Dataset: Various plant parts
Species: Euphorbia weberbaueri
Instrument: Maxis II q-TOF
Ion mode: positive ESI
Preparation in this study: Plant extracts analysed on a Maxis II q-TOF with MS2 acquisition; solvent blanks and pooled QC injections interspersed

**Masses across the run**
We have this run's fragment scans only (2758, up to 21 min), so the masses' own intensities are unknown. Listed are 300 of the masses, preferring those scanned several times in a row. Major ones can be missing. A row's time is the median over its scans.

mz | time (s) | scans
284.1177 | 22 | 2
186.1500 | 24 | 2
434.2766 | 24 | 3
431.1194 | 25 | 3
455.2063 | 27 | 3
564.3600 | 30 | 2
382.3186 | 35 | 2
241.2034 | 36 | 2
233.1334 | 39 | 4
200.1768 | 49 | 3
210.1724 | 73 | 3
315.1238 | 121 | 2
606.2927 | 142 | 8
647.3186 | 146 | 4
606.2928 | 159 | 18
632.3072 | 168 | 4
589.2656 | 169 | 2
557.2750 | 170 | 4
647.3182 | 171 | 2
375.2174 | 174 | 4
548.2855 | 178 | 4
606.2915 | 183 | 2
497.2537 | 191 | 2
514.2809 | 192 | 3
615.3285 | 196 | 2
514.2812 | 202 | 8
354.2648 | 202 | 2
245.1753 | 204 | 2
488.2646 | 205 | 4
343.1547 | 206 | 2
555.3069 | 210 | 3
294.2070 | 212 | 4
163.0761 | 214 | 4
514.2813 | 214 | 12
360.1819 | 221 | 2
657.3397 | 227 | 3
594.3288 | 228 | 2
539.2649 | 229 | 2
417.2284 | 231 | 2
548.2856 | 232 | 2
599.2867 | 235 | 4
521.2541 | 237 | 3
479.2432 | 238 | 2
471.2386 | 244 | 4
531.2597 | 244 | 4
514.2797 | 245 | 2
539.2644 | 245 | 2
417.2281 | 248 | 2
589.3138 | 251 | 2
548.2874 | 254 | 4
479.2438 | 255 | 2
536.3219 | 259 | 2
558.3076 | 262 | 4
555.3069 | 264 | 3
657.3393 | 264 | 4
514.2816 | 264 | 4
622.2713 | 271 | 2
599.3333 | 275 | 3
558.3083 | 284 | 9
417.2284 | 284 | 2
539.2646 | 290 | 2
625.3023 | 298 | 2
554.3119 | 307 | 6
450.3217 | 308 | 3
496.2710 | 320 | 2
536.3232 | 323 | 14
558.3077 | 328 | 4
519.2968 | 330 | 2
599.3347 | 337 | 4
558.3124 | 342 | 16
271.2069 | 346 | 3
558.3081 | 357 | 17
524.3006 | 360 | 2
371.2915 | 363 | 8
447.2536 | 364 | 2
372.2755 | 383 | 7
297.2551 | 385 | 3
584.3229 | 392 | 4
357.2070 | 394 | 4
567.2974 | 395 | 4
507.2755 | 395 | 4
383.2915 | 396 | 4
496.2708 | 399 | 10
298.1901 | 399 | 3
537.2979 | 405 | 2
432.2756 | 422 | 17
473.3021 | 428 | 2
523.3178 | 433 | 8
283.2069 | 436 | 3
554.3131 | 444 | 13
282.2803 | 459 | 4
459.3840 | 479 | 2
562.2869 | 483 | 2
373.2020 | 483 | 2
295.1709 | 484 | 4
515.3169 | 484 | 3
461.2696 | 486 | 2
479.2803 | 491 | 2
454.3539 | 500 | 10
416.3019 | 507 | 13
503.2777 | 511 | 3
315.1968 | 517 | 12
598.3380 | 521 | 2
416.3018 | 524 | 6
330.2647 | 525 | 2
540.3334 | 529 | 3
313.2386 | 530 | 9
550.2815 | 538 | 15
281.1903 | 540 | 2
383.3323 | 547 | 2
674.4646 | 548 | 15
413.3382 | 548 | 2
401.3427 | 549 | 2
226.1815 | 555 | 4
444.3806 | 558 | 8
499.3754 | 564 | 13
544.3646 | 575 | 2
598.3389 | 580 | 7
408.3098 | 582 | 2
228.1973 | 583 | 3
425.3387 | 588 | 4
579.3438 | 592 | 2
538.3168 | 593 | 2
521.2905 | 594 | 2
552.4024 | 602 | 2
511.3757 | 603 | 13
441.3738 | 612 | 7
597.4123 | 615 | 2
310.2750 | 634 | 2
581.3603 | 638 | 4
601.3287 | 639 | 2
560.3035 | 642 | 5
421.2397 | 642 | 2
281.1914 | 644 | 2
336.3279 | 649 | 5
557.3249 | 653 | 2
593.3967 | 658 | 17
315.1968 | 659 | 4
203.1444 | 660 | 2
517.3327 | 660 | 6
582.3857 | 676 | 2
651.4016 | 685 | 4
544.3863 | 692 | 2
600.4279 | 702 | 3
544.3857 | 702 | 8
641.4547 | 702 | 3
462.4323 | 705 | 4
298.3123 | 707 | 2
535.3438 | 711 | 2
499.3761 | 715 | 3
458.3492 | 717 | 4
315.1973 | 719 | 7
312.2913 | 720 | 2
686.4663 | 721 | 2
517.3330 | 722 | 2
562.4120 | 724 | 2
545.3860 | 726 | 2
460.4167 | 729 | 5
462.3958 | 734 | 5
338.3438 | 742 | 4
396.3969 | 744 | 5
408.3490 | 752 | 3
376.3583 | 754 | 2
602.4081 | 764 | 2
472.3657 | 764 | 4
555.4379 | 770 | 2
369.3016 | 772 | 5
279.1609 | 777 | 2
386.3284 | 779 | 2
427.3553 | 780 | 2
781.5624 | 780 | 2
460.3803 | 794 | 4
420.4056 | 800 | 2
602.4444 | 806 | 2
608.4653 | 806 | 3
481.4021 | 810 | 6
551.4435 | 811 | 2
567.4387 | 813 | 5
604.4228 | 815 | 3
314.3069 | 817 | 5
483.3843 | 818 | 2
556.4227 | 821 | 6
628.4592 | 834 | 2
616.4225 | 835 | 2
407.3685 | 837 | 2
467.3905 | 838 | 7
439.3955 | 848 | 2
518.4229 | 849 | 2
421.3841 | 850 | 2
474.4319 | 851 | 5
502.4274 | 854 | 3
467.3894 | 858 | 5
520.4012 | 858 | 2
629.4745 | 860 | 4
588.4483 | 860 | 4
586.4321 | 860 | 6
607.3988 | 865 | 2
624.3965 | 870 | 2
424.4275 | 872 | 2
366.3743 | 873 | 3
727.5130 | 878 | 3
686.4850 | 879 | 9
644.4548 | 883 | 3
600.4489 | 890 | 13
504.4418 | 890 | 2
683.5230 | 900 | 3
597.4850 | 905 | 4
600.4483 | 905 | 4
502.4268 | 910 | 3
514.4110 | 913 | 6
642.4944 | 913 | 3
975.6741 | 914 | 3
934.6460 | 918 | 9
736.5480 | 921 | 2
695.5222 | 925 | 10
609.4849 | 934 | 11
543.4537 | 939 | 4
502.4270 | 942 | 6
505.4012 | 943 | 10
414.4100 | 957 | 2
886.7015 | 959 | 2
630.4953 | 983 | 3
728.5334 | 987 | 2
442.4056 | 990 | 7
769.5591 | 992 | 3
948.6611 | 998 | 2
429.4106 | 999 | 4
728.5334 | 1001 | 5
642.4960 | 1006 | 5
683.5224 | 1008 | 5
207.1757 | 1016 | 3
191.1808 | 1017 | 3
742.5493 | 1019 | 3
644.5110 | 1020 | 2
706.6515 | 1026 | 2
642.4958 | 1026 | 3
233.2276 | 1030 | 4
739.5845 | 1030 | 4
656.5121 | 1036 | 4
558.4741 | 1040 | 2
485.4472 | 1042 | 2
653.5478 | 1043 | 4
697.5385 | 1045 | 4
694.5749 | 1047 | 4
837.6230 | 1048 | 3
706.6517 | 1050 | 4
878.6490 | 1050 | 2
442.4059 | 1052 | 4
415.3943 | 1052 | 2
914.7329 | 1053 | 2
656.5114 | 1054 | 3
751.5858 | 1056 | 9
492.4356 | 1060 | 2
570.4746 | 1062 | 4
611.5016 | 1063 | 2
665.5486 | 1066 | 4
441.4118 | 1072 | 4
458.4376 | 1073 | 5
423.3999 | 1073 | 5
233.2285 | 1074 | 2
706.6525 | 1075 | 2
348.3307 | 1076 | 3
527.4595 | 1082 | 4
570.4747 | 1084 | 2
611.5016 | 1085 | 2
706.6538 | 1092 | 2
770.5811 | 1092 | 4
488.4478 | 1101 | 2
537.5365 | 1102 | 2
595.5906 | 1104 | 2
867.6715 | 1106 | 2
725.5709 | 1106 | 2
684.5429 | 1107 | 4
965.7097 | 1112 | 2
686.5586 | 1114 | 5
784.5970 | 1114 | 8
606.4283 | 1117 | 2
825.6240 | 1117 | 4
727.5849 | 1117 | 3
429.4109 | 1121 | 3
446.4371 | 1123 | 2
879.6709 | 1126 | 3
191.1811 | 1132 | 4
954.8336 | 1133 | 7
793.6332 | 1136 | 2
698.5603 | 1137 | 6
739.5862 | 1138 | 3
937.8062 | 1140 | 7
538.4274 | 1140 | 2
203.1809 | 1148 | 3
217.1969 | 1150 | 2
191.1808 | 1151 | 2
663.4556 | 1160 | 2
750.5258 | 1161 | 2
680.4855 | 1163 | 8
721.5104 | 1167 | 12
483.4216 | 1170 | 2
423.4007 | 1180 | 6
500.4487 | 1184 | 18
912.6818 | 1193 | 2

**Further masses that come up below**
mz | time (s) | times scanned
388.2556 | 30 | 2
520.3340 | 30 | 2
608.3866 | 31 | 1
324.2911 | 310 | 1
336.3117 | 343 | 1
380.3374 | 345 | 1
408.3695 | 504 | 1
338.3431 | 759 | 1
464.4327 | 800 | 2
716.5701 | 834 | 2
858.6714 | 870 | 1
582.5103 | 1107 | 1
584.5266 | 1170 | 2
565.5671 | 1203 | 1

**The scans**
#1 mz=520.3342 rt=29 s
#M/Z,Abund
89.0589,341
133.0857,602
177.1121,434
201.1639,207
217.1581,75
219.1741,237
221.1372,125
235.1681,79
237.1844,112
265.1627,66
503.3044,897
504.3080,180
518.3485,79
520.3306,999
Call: Losses from the precursor: NH3 to 503.3044. Likely undecaethylene glycol, OCCOCCOCCOCCOCCOCCOCCOCCOCCOCCOCCO (C22H46O12, [M+NH4]+). Estimated probability 0.83. Class: Organooxygen compounds.
Chance of each structure for C22H46O12 [M+NH4]+:
  0.83 undecaethylene glycol, OCCOCCOCCOCCOCCOCCOCCOCCOCCOCCOCCO
  0.17 none of these

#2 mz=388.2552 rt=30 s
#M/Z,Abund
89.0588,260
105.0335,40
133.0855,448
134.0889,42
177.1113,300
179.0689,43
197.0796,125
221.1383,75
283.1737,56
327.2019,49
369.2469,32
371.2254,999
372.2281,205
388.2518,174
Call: Losses from the precursor: NH3 to 371.2254. Likely Octaethylene glycol, OCCOCCOCCOCCOCCOCCOCCOCCO (C16H34O9, [M+NH4]+). Estimated probability 0.89. Class: Organooxygen compounds.
Chance of each structure for C16H34O9 [M+NH4]+:
  0.89 Octaethylene glycol, OCCOCCOCCOCCOCCOCCOCCOCCO
  0.11 none of these

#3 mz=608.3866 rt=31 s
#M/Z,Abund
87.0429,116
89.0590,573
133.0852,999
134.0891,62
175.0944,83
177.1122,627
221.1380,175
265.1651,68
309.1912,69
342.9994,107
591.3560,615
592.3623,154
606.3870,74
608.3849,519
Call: Level 3: C26H54O14 | [M+NH4]+ | HO-PEG13-OH or isomer | OCCOCCOCCOCCOCCOCCOCCOCCOCCOCCOCCOCCOCCO

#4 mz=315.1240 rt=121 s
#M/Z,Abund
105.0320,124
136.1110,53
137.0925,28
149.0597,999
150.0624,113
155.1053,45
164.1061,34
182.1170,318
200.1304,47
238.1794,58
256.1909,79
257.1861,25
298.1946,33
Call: Likely Diethylene glycol dibenzoate, O=C(OCCOCCOC(=O)c1ccccc1)c1ccccc1 (C18H18O5, [M+H]+). Estimated probability 0.83.
Chance of each structure for C18H18O5 [M+H]+:
  0.83 Diethylene glycol dibenzoate, O=C(OCCOCCOC(=O)c1ccccc1)c1ccccc1
  0.17 none of these

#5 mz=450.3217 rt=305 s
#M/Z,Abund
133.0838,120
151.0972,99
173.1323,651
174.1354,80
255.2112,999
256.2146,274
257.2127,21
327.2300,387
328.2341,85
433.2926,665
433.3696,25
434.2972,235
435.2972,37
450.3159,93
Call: Losses from the precursor: NH3 to 433.2926. Tentatively CC(C)c1ccc2c(c1)CCC1C(C)(C(=O)OCCOCCOCCO)CCCC21C (C26H40O5, [M+NH4]+). Estimated probability 0.64.
Chance of each structure for C26H40O5 [M+NH4]+:
  0.64 CC(C)c1ccc2c(c1)CCC1C(C)(C(=O)OCCOCCOCCO)CCCC21C
  0.36 none of these

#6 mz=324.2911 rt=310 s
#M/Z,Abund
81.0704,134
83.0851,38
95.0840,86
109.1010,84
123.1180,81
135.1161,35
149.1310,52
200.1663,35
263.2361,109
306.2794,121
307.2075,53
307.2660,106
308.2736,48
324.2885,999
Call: Losses from the precursor: NH3 to 307.2660, H2O to 306.2794. A weak lead: NAE 18:2, C20H37NO2, [M+H]+. Estimated probability 0.54.

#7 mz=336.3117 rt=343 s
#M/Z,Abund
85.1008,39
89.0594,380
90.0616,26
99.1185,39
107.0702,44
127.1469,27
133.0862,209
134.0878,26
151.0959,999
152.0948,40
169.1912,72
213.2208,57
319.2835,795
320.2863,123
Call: Losses from the precursor: NH3 to 319.2835. [M+NH4]+ of C18H38O4; probably Triethylene Glycol Monododecyl Ether, CCCCCCCCCCCCOCCOCCOCCO or a near isomer. Estimated probability 0.72. Class: Organooxygen compounds. A better scan would help confirm this.

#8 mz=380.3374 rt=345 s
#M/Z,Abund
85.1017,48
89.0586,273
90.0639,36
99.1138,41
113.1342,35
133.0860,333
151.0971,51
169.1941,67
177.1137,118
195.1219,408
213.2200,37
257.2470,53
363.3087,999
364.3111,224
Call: Losses from the precursor: NH3 to 363.3087. Tentatively 3,6,9,12-Tetraoxatetracosan-1-ol, CCCCCCCCCCCCOCCOCCOCCOCCO or a related isomer (C20H42O5, [M+NH4]+). Estimated probability 0.58.

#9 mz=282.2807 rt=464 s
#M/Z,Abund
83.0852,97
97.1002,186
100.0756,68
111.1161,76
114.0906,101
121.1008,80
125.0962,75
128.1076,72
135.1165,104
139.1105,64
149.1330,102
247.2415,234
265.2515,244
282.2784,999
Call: Lipid FA 18:1 amide (C18H35NO, [M+H]+), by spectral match. Double-bond position and branching are not determined.

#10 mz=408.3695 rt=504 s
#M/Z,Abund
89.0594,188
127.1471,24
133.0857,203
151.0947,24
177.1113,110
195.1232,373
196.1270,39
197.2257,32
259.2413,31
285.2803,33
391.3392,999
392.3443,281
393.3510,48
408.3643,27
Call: Losses from the precursor: NH3 to 391.3392. Tentatively 2-[2-[2-(2-tetradecoxyethoxy)ethoxy]ethoxy]ethanol, CCCCCCCCCCCCCCOCCOCCOCCOCCO or a related isomer (C22H46O5, [M+NH4]+). Estimated probability 0.62. Class: Organooxygen compounds.

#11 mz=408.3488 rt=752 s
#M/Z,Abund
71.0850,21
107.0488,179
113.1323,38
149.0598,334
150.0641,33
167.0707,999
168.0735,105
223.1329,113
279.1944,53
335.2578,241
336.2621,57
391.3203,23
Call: [M+NH4]+ of C25H42O3; probably Octyl-3,5-di-tert-butyl-4-hydroxyhydrocinnamate, CCCCCCCCOC(=O)CCc1cc(C(C)(C)C)c(O)c(C(C)(C)C)c1 or a near isomer. Estimated probability 0.80.
Chance of each structure for C25H42O3 [M+NH4]+:
  0.31 Octyl-3,5-di-tert-butyl-4-hydroxyhydrocinnamate, CCCCCCCCOC(=O)CCc1cc(C(C)(C)C)c(O)c(C(C)(C)C)c1
  0.09 2-ethylhexyl 3-(3,5-ditert-butyl-4-hydroxyphenyl)propanoate, CCCCC(CC)COC(=O)CCc1cc(C(C)(C)C)c(O)c(C(C)(C)C)c1
  0.03 CC(C)CCCCCOC(=O)CCc1cc(C(C)(C)C)c(O)c(C(C)(C)C)c1
  0.57 none of these

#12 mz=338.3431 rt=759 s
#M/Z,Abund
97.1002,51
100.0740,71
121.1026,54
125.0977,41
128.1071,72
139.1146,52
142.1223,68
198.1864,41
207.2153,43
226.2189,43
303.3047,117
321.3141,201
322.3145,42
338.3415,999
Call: Losses from the precursor: NH3 to 321.3141, H2O + NH3 to 303.3047. A weak lead: FA 22:1 amide, C22H43NO, [M+H]+. Estimated probability 0.55.

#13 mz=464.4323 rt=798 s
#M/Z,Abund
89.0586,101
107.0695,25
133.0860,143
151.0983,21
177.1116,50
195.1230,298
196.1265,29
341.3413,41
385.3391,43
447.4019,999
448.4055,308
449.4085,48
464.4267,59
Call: Losses from the precursor: NH3 to 447.4019. Tentatively 2-[2-[2-(2-octadecoxyethoxy)ethoxy]ethoxy]ethanol, CCCCCCCCCCCCCCCCCCOCCOCCOCCOCCO or a related isomer (C26H54O5, [M+NH4]+). Estimated probability 0.56. Class: Organooxygen compounds.

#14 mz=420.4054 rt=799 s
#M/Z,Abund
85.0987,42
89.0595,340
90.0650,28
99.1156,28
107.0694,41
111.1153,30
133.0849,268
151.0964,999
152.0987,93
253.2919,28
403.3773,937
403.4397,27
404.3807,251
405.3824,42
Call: Losses from the precursor: NH3 to 403.3773. Tentatively 2-[2-(2-octadecoxyethoxy)ethoxy]ethanol, CCCCCCCCCCCCCCCCCCOCCOCCOCCO or a related isomer (C24H50O4, [M+NH4]+). Estimated probability 0.51.

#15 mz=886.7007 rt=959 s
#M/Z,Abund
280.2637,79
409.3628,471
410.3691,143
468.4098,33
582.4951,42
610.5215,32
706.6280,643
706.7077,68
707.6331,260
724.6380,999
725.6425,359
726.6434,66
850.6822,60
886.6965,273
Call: A weak lead: HexCer 44:2;O5, C50H95NO11, [M+H]+. A better scan would help confirm this. Estimated probability 0.63.

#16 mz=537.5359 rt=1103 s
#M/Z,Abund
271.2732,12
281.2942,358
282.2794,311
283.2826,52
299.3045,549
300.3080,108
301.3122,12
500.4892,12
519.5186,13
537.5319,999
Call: Tentatively N-[2-(hexadecanoylamino)ethyl]hexadecanamide, CCCCCCCCCCCCCCCC(=O)NCCNC(=O)CCCCCCCCCCCCCCC or a related isomer (C34H68N2O2, [M+H]+). Estimated probability 0.66. Class: Fatty Acyls.

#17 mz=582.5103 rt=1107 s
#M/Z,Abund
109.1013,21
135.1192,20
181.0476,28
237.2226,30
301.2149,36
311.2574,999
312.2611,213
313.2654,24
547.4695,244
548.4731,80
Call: DG 16:1_16:1, C35H64O5, [M+NH4]+; diacylglycerol by its class-specific fragments. Chain lengths come from the fragments; sn-positions and double-bond positions are open.

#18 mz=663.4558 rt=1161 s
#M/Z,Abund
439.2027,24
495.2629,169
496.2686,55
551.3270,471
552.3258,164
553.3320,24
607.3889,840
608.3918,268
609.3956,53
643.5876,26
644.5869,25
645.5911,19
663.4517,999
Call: Putatively Tris(2,4-di-tert-butylphenyl)phosphate (C42H63O4P, [M+H]+): CC(C)(C)c1ccc(OP(=O)(Oc2ccc(C(C)(C)C)cc2C(C)(C)C)Oc2ccc(C(C)(C)C)cc2C(C)(C)C)c(C(C)(C)C)c1. Belongs to Organic acids and derivatives > Organic phosphoric acids and derivatives.

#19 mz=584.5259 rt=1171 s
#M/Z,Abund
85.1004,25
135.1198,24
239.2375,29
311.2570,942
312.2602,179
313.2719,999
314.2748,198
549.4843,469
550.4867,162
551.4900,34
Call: The fragments point to diacylglycerol: DG 16:0_16:1, C35H66O5, [M+NH4]+.

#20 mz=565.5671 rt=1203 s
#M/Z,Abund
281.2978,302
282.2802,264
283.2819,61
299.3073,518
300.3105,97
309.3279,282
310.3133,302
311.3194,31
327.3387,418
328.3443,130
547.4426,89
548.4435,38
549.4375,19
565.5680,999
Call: [M+H]+ of C36H72N2O2; probably N-[2-(hexadecanoylamino)ethyl]octadecanamide, CCCCCCCCCCCCCCCCCC(=O)NCCNC(=O)CCCCCCCCCCCCCCC or a near isomer. Estimated probability 0.71.

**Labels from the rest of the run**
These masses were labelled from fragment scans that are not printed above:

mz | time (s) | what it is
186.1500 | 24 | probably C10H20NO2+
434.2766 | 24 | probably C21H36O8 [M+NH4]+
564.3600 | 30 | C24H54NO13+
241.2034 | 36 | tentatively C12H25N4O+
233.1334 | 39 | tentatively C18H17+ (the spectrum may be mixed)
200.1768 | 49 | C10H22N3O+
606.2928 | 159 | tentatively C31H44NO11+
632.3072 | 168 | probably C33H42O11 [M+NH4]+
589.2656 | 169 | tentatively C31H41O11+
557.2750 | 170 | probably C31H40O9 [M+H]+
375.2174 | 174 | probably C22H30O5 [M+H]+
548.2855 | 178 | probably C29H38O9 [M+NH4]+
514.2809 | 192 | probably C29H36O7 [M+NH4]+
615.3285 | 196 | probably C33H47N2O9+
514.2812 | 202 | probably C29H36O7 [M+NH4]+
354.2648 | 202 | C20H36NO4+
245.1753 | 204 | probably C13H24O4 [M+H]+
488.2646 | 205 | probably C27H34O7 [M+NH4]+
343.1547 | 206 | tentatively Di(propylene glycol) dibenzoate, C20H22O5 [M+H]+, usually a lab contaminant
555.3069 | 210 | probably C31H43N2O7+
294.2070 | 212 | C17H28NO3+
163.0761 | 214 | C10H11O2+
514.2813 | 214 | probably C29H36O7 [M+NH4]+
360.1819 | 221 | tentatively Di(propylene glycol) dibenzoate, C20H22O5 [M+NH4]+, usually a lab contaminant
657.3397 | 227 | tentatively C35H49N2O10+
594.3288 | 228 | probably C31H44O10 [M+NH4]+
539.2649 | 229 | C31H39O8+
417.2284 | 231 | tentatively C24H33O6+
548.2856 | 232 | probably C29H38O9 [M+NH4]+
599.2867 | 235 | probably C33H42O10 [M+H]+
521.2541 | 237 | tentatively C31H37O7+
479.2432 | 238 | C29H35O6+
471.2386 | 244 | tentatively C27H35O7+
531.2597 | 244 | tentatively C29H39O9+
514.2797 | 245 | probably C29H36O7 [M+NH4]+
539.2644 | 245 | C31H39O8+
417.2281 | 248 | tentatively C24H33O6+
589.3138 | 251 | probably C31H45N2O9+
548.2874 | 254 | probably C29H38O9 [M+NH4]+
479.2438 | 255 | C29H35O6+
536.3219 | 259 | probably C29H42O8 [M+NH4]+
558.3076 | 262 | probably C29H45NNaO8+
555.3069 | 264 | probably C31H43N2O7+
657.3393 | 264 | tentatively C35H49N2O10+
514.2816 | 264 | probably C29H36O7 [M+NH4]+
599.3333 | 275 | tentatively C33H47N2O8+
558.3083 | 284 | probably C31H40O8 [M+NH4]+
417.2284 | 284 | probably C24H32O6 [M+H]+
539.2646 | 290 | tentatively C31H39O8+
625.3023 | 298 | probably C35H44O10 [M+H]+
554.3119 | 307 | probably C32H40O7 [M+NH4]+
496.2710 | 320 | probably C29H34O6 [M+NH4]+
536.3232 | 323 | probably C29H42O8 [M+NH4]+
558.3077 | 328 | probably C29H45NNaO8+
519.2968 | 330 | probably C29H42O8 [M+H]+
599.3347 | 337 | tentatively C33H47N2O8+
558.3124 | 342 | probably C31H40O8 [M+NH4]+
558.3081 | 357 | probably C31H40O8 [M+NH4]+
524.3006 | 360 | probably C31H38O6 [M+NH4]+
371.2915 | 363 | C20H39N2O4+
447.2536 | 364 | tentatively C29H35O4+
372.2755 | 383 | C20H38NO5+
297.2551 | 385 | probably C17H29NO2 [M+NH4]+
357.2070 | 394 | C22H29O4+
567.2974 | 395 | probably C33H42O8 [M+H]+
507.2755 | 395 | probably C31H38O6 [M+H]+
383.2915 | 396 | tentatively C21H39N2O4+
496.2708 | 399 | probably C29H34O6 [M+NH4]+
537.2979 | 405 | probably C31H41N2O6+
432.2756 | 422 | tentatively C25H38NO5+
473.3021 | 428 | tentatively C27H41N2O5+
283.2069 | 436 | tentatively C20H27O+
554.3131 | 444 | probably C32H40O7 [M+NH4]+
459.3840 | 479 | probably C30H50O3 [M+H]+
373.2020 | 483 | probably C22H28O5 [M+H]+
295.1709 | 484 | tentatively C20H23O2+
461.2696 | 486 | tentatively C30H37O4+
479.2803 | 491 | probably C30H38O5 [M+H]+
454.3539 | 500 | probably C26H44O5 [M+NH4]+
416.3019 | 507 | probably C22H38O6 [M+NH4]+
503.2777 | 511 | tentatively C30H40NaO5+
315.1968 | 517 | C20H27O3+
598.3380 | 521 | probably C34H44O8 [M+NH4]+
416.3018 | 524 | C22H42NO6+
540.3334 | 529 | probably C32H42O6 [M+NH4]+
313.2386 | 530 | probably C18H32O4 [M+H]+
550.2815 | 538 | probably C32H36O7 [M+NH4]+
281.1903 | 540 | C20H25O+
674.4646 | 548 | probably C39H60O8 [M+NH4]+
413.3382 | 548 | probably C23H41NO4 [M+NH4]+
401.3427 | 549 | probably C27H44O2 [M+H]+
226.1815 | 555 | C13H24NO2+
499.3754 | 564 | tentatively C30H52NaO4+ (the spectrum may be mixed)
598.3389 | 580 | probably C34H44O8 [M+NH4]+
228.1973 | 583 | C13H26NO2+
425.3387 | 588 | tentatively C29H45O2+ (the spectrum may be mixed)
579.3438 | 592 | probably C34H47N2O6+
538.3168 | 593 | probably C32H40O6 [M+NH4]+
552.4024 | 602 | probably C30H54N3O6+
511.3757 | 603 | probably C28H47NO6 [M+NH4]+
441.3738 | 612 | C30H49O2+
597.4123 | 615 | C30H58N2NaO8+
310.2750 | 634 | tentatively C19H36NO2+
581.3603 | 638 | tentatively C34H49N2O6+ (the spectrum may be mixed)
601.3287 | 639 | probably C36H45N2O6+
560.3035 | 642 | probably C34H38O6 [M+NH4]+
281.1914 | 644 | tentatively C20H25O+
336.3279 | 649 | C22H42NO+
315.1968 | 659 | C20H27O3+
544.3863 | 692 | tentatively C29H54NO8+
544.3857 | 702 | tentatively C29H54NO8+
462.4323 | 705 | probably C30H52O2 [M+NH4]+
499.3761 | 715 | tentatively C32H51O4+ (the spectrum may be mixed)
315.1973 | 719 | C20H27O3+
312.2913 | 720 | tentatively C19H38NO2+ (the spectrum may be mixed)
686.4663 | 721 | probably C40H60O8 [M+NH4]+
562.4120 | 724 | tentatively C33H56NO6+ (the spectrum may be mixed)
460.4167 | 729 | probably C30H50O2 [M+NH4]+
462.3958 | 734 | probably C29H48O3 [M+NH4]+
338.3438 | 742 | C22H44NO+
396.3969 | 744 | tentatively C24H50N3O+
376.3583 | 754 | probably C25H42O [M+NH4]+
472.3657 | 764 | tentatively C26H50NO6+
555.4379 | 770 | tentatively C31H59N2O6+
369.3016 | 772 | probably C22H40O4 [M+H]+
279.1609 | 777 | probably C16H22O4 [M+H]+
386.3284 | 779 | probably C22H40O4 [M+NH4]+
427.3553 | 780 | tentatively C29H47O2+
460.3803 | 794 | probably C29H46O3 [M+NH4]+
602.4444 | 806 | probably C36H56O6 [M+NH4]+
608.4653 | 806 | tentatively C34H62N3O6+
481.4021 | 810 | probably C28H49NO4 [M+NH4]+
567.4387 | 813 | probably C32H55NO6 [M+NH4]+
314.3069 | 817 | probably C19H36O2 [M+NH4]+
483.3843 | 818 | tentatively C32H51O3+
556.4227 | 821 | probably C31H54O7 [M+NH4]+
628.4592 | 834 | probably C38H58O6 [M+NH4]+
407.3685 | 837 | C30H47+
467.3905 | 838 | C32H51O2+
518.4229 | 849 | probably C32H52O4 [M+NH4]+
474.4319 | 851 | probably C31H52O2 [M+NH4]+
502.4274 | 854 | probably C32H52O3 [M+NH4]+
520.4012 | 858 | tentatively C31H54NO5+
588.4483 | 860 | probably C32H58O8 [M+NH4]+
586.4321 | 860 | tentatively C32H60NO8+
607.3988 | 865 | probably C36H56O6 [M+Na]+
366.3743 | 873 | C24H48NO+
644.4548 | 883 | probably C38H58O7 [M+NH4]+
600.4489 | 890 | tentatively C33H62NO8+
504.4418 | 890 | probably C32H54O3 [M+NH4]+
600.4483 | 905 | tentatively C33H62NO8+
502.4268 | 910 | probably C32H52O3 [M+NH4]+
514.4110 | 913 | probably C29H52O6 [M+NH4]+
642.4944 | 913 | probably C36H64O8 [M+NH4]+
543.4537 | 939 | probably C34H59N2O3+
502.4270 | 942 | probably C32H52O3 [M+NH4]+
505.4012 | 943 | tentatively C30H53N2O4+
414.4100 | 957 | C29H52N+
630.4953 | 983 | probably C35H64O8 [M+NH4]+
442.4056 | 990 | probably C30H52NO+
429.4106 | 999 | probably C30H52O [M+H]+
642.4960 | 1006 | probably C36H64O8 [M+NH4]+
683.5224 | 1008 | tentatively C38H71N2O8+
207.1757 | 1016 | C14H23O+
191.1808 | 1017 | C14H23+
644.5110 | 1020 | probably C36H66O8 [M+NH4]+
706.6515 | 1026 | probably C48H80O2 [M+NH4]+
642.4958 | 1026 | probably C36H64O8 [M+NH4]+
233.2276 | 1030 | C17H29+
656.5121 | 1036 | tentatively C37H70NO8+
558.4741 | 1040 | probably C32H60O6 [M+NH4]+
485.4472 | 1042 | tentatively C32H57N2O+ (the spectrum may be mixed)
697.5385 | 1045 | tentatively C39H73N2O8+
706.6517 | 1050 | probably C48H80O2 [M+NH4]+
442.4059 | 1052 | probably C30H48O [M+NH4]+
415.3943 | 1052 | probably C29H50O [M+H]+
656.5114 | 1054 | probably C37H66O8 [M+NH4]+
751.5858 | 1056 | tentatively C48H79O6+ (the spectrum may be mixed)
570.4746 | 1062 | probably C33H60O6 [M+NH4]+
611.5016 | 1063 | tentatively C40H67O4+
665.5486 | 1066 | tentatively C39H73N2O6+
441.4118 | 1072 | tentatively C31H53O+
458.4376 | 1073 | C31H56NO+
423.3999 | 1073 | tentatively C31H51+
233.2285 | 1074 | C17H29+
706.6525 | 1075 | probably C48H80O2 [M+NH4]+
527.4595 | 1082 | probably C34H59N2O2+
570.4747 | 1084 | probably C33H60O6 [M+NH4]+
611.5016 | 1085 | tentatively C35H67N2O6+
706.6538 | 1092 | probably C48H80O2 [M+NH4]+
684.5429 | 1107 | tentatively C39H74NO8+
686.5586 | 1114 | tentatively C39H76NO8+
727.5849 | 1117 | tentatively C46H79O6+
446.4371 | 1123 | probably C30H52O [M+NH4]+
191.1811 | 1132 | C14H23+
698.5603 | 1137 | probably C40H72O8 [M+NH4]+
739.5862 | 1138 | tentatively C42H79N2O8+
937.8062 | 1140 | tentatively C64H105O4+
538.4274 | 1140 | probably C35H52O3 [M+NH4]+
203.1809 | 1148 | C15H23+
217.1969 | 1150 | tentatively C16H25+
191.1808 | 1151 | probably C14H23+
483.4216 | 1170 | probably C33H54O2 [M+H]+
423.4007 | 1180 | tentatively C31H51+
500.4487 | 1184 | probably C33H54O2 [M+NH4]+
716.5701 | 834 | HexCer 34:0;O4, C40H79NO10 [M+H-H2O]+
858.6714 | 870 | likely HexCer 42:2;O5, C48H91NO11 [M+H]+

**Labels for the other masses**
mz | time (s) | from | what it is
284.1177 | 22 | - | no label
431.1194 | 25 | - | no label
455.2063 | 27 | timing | probably [M+K]+ of the molecule that gives 434.2766 (C21H36O8)
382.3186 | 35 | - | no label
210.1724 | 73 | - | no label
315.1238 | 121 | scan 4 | likely Diethylene glycol dibenzoate, C18H18O5 [M+H]+, usually a lab contaminant
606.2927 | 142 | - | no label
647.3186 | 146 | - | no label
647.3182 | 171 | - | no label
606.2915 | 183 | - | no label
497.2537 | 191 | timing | probably [M+H]+ of the molecule that gives 514.2809 (C29H36O7)
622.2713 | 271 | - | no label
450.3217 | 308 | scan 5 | tentatively CC(C)c1ccc2c(c1)CCC1C(C)(C(=O)OCCOCCOCCO)CCCC21C, C26H40O5 [M+NH4]+, usually a lab contaminant
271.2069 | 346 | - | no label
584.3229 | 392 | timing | probably [M+NH4]+ of the molecule that gives 567.2974 (C33H42O8)
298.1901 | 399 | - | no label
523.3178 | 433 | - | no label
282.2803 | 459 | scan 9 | putatively FA 18:1 amide, C18H35NO [M+H]+, usually a lab contaminant
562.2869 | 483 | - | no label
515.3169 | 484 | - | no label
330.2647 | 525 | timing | probably [M+NH4]+ of the molecule that gives 313.2386 (C18H32O4)
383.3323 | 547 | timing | probably [M+H-H2O]+ of the molecule that gives 401.3427 (C27H44O2)
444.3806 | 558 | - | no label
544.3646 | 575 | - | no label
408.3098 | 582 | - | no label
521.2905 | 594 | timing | probably [M+H]+ of the molecule that gives 538.3168 (C32H40O6)
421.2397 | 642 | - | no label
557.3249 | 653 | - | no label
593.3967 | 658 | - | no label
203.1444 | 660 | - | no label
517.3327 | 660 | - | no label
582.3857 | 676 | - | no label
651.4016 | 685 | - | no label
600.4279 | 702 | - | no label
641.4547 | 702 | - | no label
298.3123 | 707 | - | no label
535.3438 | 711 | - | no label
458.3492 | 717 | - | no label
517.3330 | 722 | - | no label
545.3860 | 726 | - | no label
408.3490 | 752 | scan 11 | likely Octyl-3,5-di-tert-butyl-4-hydroxyhydrocinnamate or an isomer, C25H42O3 [M+NH4]+, usually a lab contaminant
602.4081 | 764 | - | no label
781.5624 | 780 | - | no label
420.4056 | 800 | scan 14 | tentatively 2-[2-(2-octadecoxyethoxy)ethoxy]ethanol or an isomer, C24H50O4 [M+NH4]+, usually a lab contaminant
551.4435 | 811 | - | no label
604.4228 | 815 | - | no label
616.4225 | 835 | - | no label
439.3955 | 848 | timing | probably [M+H-H2O]+ of the molecule that gives 474.4319 (C31H52O2)
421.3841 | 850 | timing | probably [M+H-2H2O]+ of the molecule that gives 474.4319 (C31H52O2)
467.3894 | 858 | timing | probably [M+H-H2O]+ of the molecule that gives 502.4274 (C32H52O3)
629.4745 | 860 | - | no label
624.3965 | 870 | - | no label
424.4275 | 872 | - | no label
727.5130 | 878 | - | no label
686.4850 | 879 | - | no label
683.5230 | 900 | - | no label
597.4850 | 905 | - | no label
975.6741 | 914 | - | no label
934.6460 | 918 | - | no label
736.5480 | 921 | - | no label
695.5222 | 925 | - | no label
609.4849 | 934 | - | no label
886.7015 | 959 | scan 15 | tentatively HexCer 44:2;O5, C50H95NO11 [M+H]+
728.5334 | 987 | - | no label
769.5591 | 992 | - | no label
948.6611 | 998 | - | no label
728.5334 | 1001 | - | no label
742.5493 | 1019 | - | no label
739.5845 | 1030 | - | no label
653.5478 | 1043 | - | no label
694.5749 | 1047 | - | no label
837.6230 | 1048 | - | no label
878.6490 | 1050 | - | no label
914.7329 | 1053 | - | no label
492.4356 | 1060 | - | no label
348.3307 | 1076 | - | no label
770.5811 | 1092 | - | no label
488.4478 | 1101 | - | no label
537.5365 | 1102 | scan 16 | tentatively N-[2-(hexadecanoylamino)ethyl]hexadecanamide or an isomer, C34H68N2O2 [M+H]+, usually a lab contaminant
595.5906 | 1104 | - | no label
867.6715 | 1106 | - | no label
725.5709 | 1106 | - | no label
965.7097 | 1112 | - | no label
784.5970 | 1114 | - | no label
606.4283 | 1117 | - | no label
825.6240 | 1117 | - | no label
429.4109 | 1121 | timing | probably [M+H]+ of the molecule that gives 446.4371 (C30H52O)
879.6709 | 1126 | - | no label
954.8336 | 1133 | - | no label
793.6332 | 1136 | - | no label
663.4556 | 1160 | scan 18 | putatively Tris(2,4-di-tert-butylphenyl)phosphate, C42H63O4P [M+H]+, usually a lab contaminant
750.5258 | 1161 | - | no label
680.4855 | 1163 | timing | probably [M+NH4]+ of the molecule that gives 663.4556 (putatively Tris(2,4-di-tert-butylphenyl)phosphate), usually a lab contaminant
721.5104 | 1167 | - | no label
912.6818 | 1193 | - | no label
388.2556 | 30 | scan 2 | likely Octaethylene glycol, C16H34O9 [M+NH4]+, usually a lab contaminant
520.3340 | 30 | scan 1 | likely undecaethylene glycol, C22H46O12 [M+NH4]+, usually a lab contaminant
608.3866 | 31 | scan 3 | tentatively HO-PEG13-OH or an isomer, C26H54O14 [M+NH4]+, usually a lab contaminant
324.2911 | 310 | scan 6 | tentatively NAE 18:2, C20H37NO2 [M+H]+
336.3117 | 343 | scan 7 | likely Triethylene Glycol Monododecyl Ether or an isomer, C18H38O4 [M+NH4]+, usually a lab contaminant
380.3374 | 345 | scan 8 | tentatively 3,6,9,12-Tetraoxatetracosan-1-ol or an isomer, C20H42O5 [M+NH4]+, usually a lab contaminant
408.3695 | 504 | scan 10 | tentatively 2-[2-[2-(2-tetradecoxyethoxy)ethoxy]ethoxy]ethanol or an isomer, C22H46O5 [M+NH4]+, usually a lab contaminant
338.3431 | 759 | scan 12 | tentatively FA 22:1 amide, C22H43NO [M+H]+, usually a lab contaminant
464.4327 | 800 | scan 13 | tentatively 2-[2-[2-(2-octadecoxyethoxy)ethoxy]ethoxy]ethanol or an isomer, C26H54O5 [M+NH4]+, usually a lab contaminant
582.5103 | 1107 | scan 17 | DG 16:1_16:1, C35H64O5 [M+NH4]+
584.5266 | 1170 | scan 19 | DG 16:0_16:1, C35H66O5 [M+NH4]+
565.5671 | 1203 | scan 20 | likely N-[2-(hexadecanoylamino)ethyl]octadecanamide or an isomer, C36H72N2O2 [M+H]+, usually a lab contaminant

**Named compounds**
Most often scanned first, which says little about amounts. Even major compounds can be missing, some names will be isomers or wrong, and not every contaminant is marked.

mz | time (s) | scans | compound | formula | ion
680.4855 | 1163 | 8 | putatively Tris(2,4-di-tert-butylphenyl)phosphate, usually a lab contaminant | C42H63O4P | probably [M+NH4]+
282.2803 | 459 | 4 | putatively FA 18:1 amide, usually a lab contaminant | C18H35NO | [M+H]+
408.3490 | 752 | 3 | likely Octyl-3,5-di-tert-butyl-4-hydroxyhydrocinnamate or an isomer, usually a lab contaminant | C25H42O3 | [M+NH4]+
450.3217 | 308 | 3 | tentatively CC(C)c1ccc2c(c1)CCC1C(C)(C(=O)OCCOCCOCCO)CCCC21C, usually a lab contaminant | C26H40O5 | [M+NH4]+
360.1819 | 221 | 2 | tentatively Di(propylene glycol) dibenzoate, usually a lab contaminant | C20H22O5 | [M+NH4]+
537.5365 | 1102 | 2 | tentatively N-[2-(hexadecanoylamino)ethyl]hexadecanamide or an isomer, usually a lab contaminant | C34H68N2O2 | [M+H]+
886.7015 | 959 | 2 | tentatively HexCer 44:2;O5 | C50H95NO11 | [M+H]+
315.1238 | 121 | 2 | likely Diethylene glycol dibenzoate, usually a lab contaminant | C18H18O5 | [M+H]+
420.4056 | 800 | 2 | tentatively 2-[2-(2-octadecoxyethoxy)ethoxy]ethanol or an isomer, usually a lab contaminant | C24H50O4 | [M+NH4]+
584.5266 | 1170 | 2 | DG 16:0_16:1 | C35H66O5 | [M+NH4]+
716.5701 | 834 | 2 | HexCer 34:0;O4 | C40H79NO10 | [M+H-H2O]+
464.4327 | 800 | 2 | tentatively 2-[2-[2-(2-octadecoxyethoxy)ethoxy]ethoxy]ethanol or an isomer, usually a lab contaminant | C26H54O5 | [M+NH4]+
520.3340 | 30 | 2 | likely undecaethylene glycol, usually a lab contaminant | C22H46O12 | [M+NH4]+
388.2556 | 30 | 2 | likely Octaethylene glycol, usually a lab contaminant | C16H34O9 | [M+NH4]+
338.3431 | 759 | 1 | tentatively FA 22:1 amide, usually a lab contaminant | C22H43NO | [M+H]+
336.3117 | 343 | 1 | likely Triethylene Glycol Monododecyl Ether or an isomer, usually a lab contaminant | C18H38O4 | [M+NH4]+
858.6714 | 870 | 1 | likely HexCer 42:2;O5 | C48H91NO11 | [M+H]+
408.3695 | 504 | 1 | tentatively 2-[2-[2-(2-tetradecoxyethoxy)ethoxy]ethoxy]ethanol or an isomer, usually a lab contaminant | C22H46O5 | [M+NH4]+
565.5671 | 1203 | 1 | likely N-[2-(hexadecanoylamino)ethyl]octadecanamide or an isomer, usually a lab contaminant | C36H72N2O2 | [M+H]+
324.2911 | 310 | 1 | tentatively NAE 18:2 | C20H37NO2 | [M+H]+
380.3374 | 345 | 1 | tentatively 3,6,9,12-Tetraoxatetracosan-1-ol or an isomer, usually a lab contaminant | C20H42O5 | [M+NH4]+
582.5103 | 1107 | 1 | DG 16:1_16:1 | C35H64O5 | [M+NH4]+
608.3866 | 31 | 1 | tentatively HO-PEG13-OH or an isomer, usually a lab contaminant | C26H54O14 | [M+NH4]+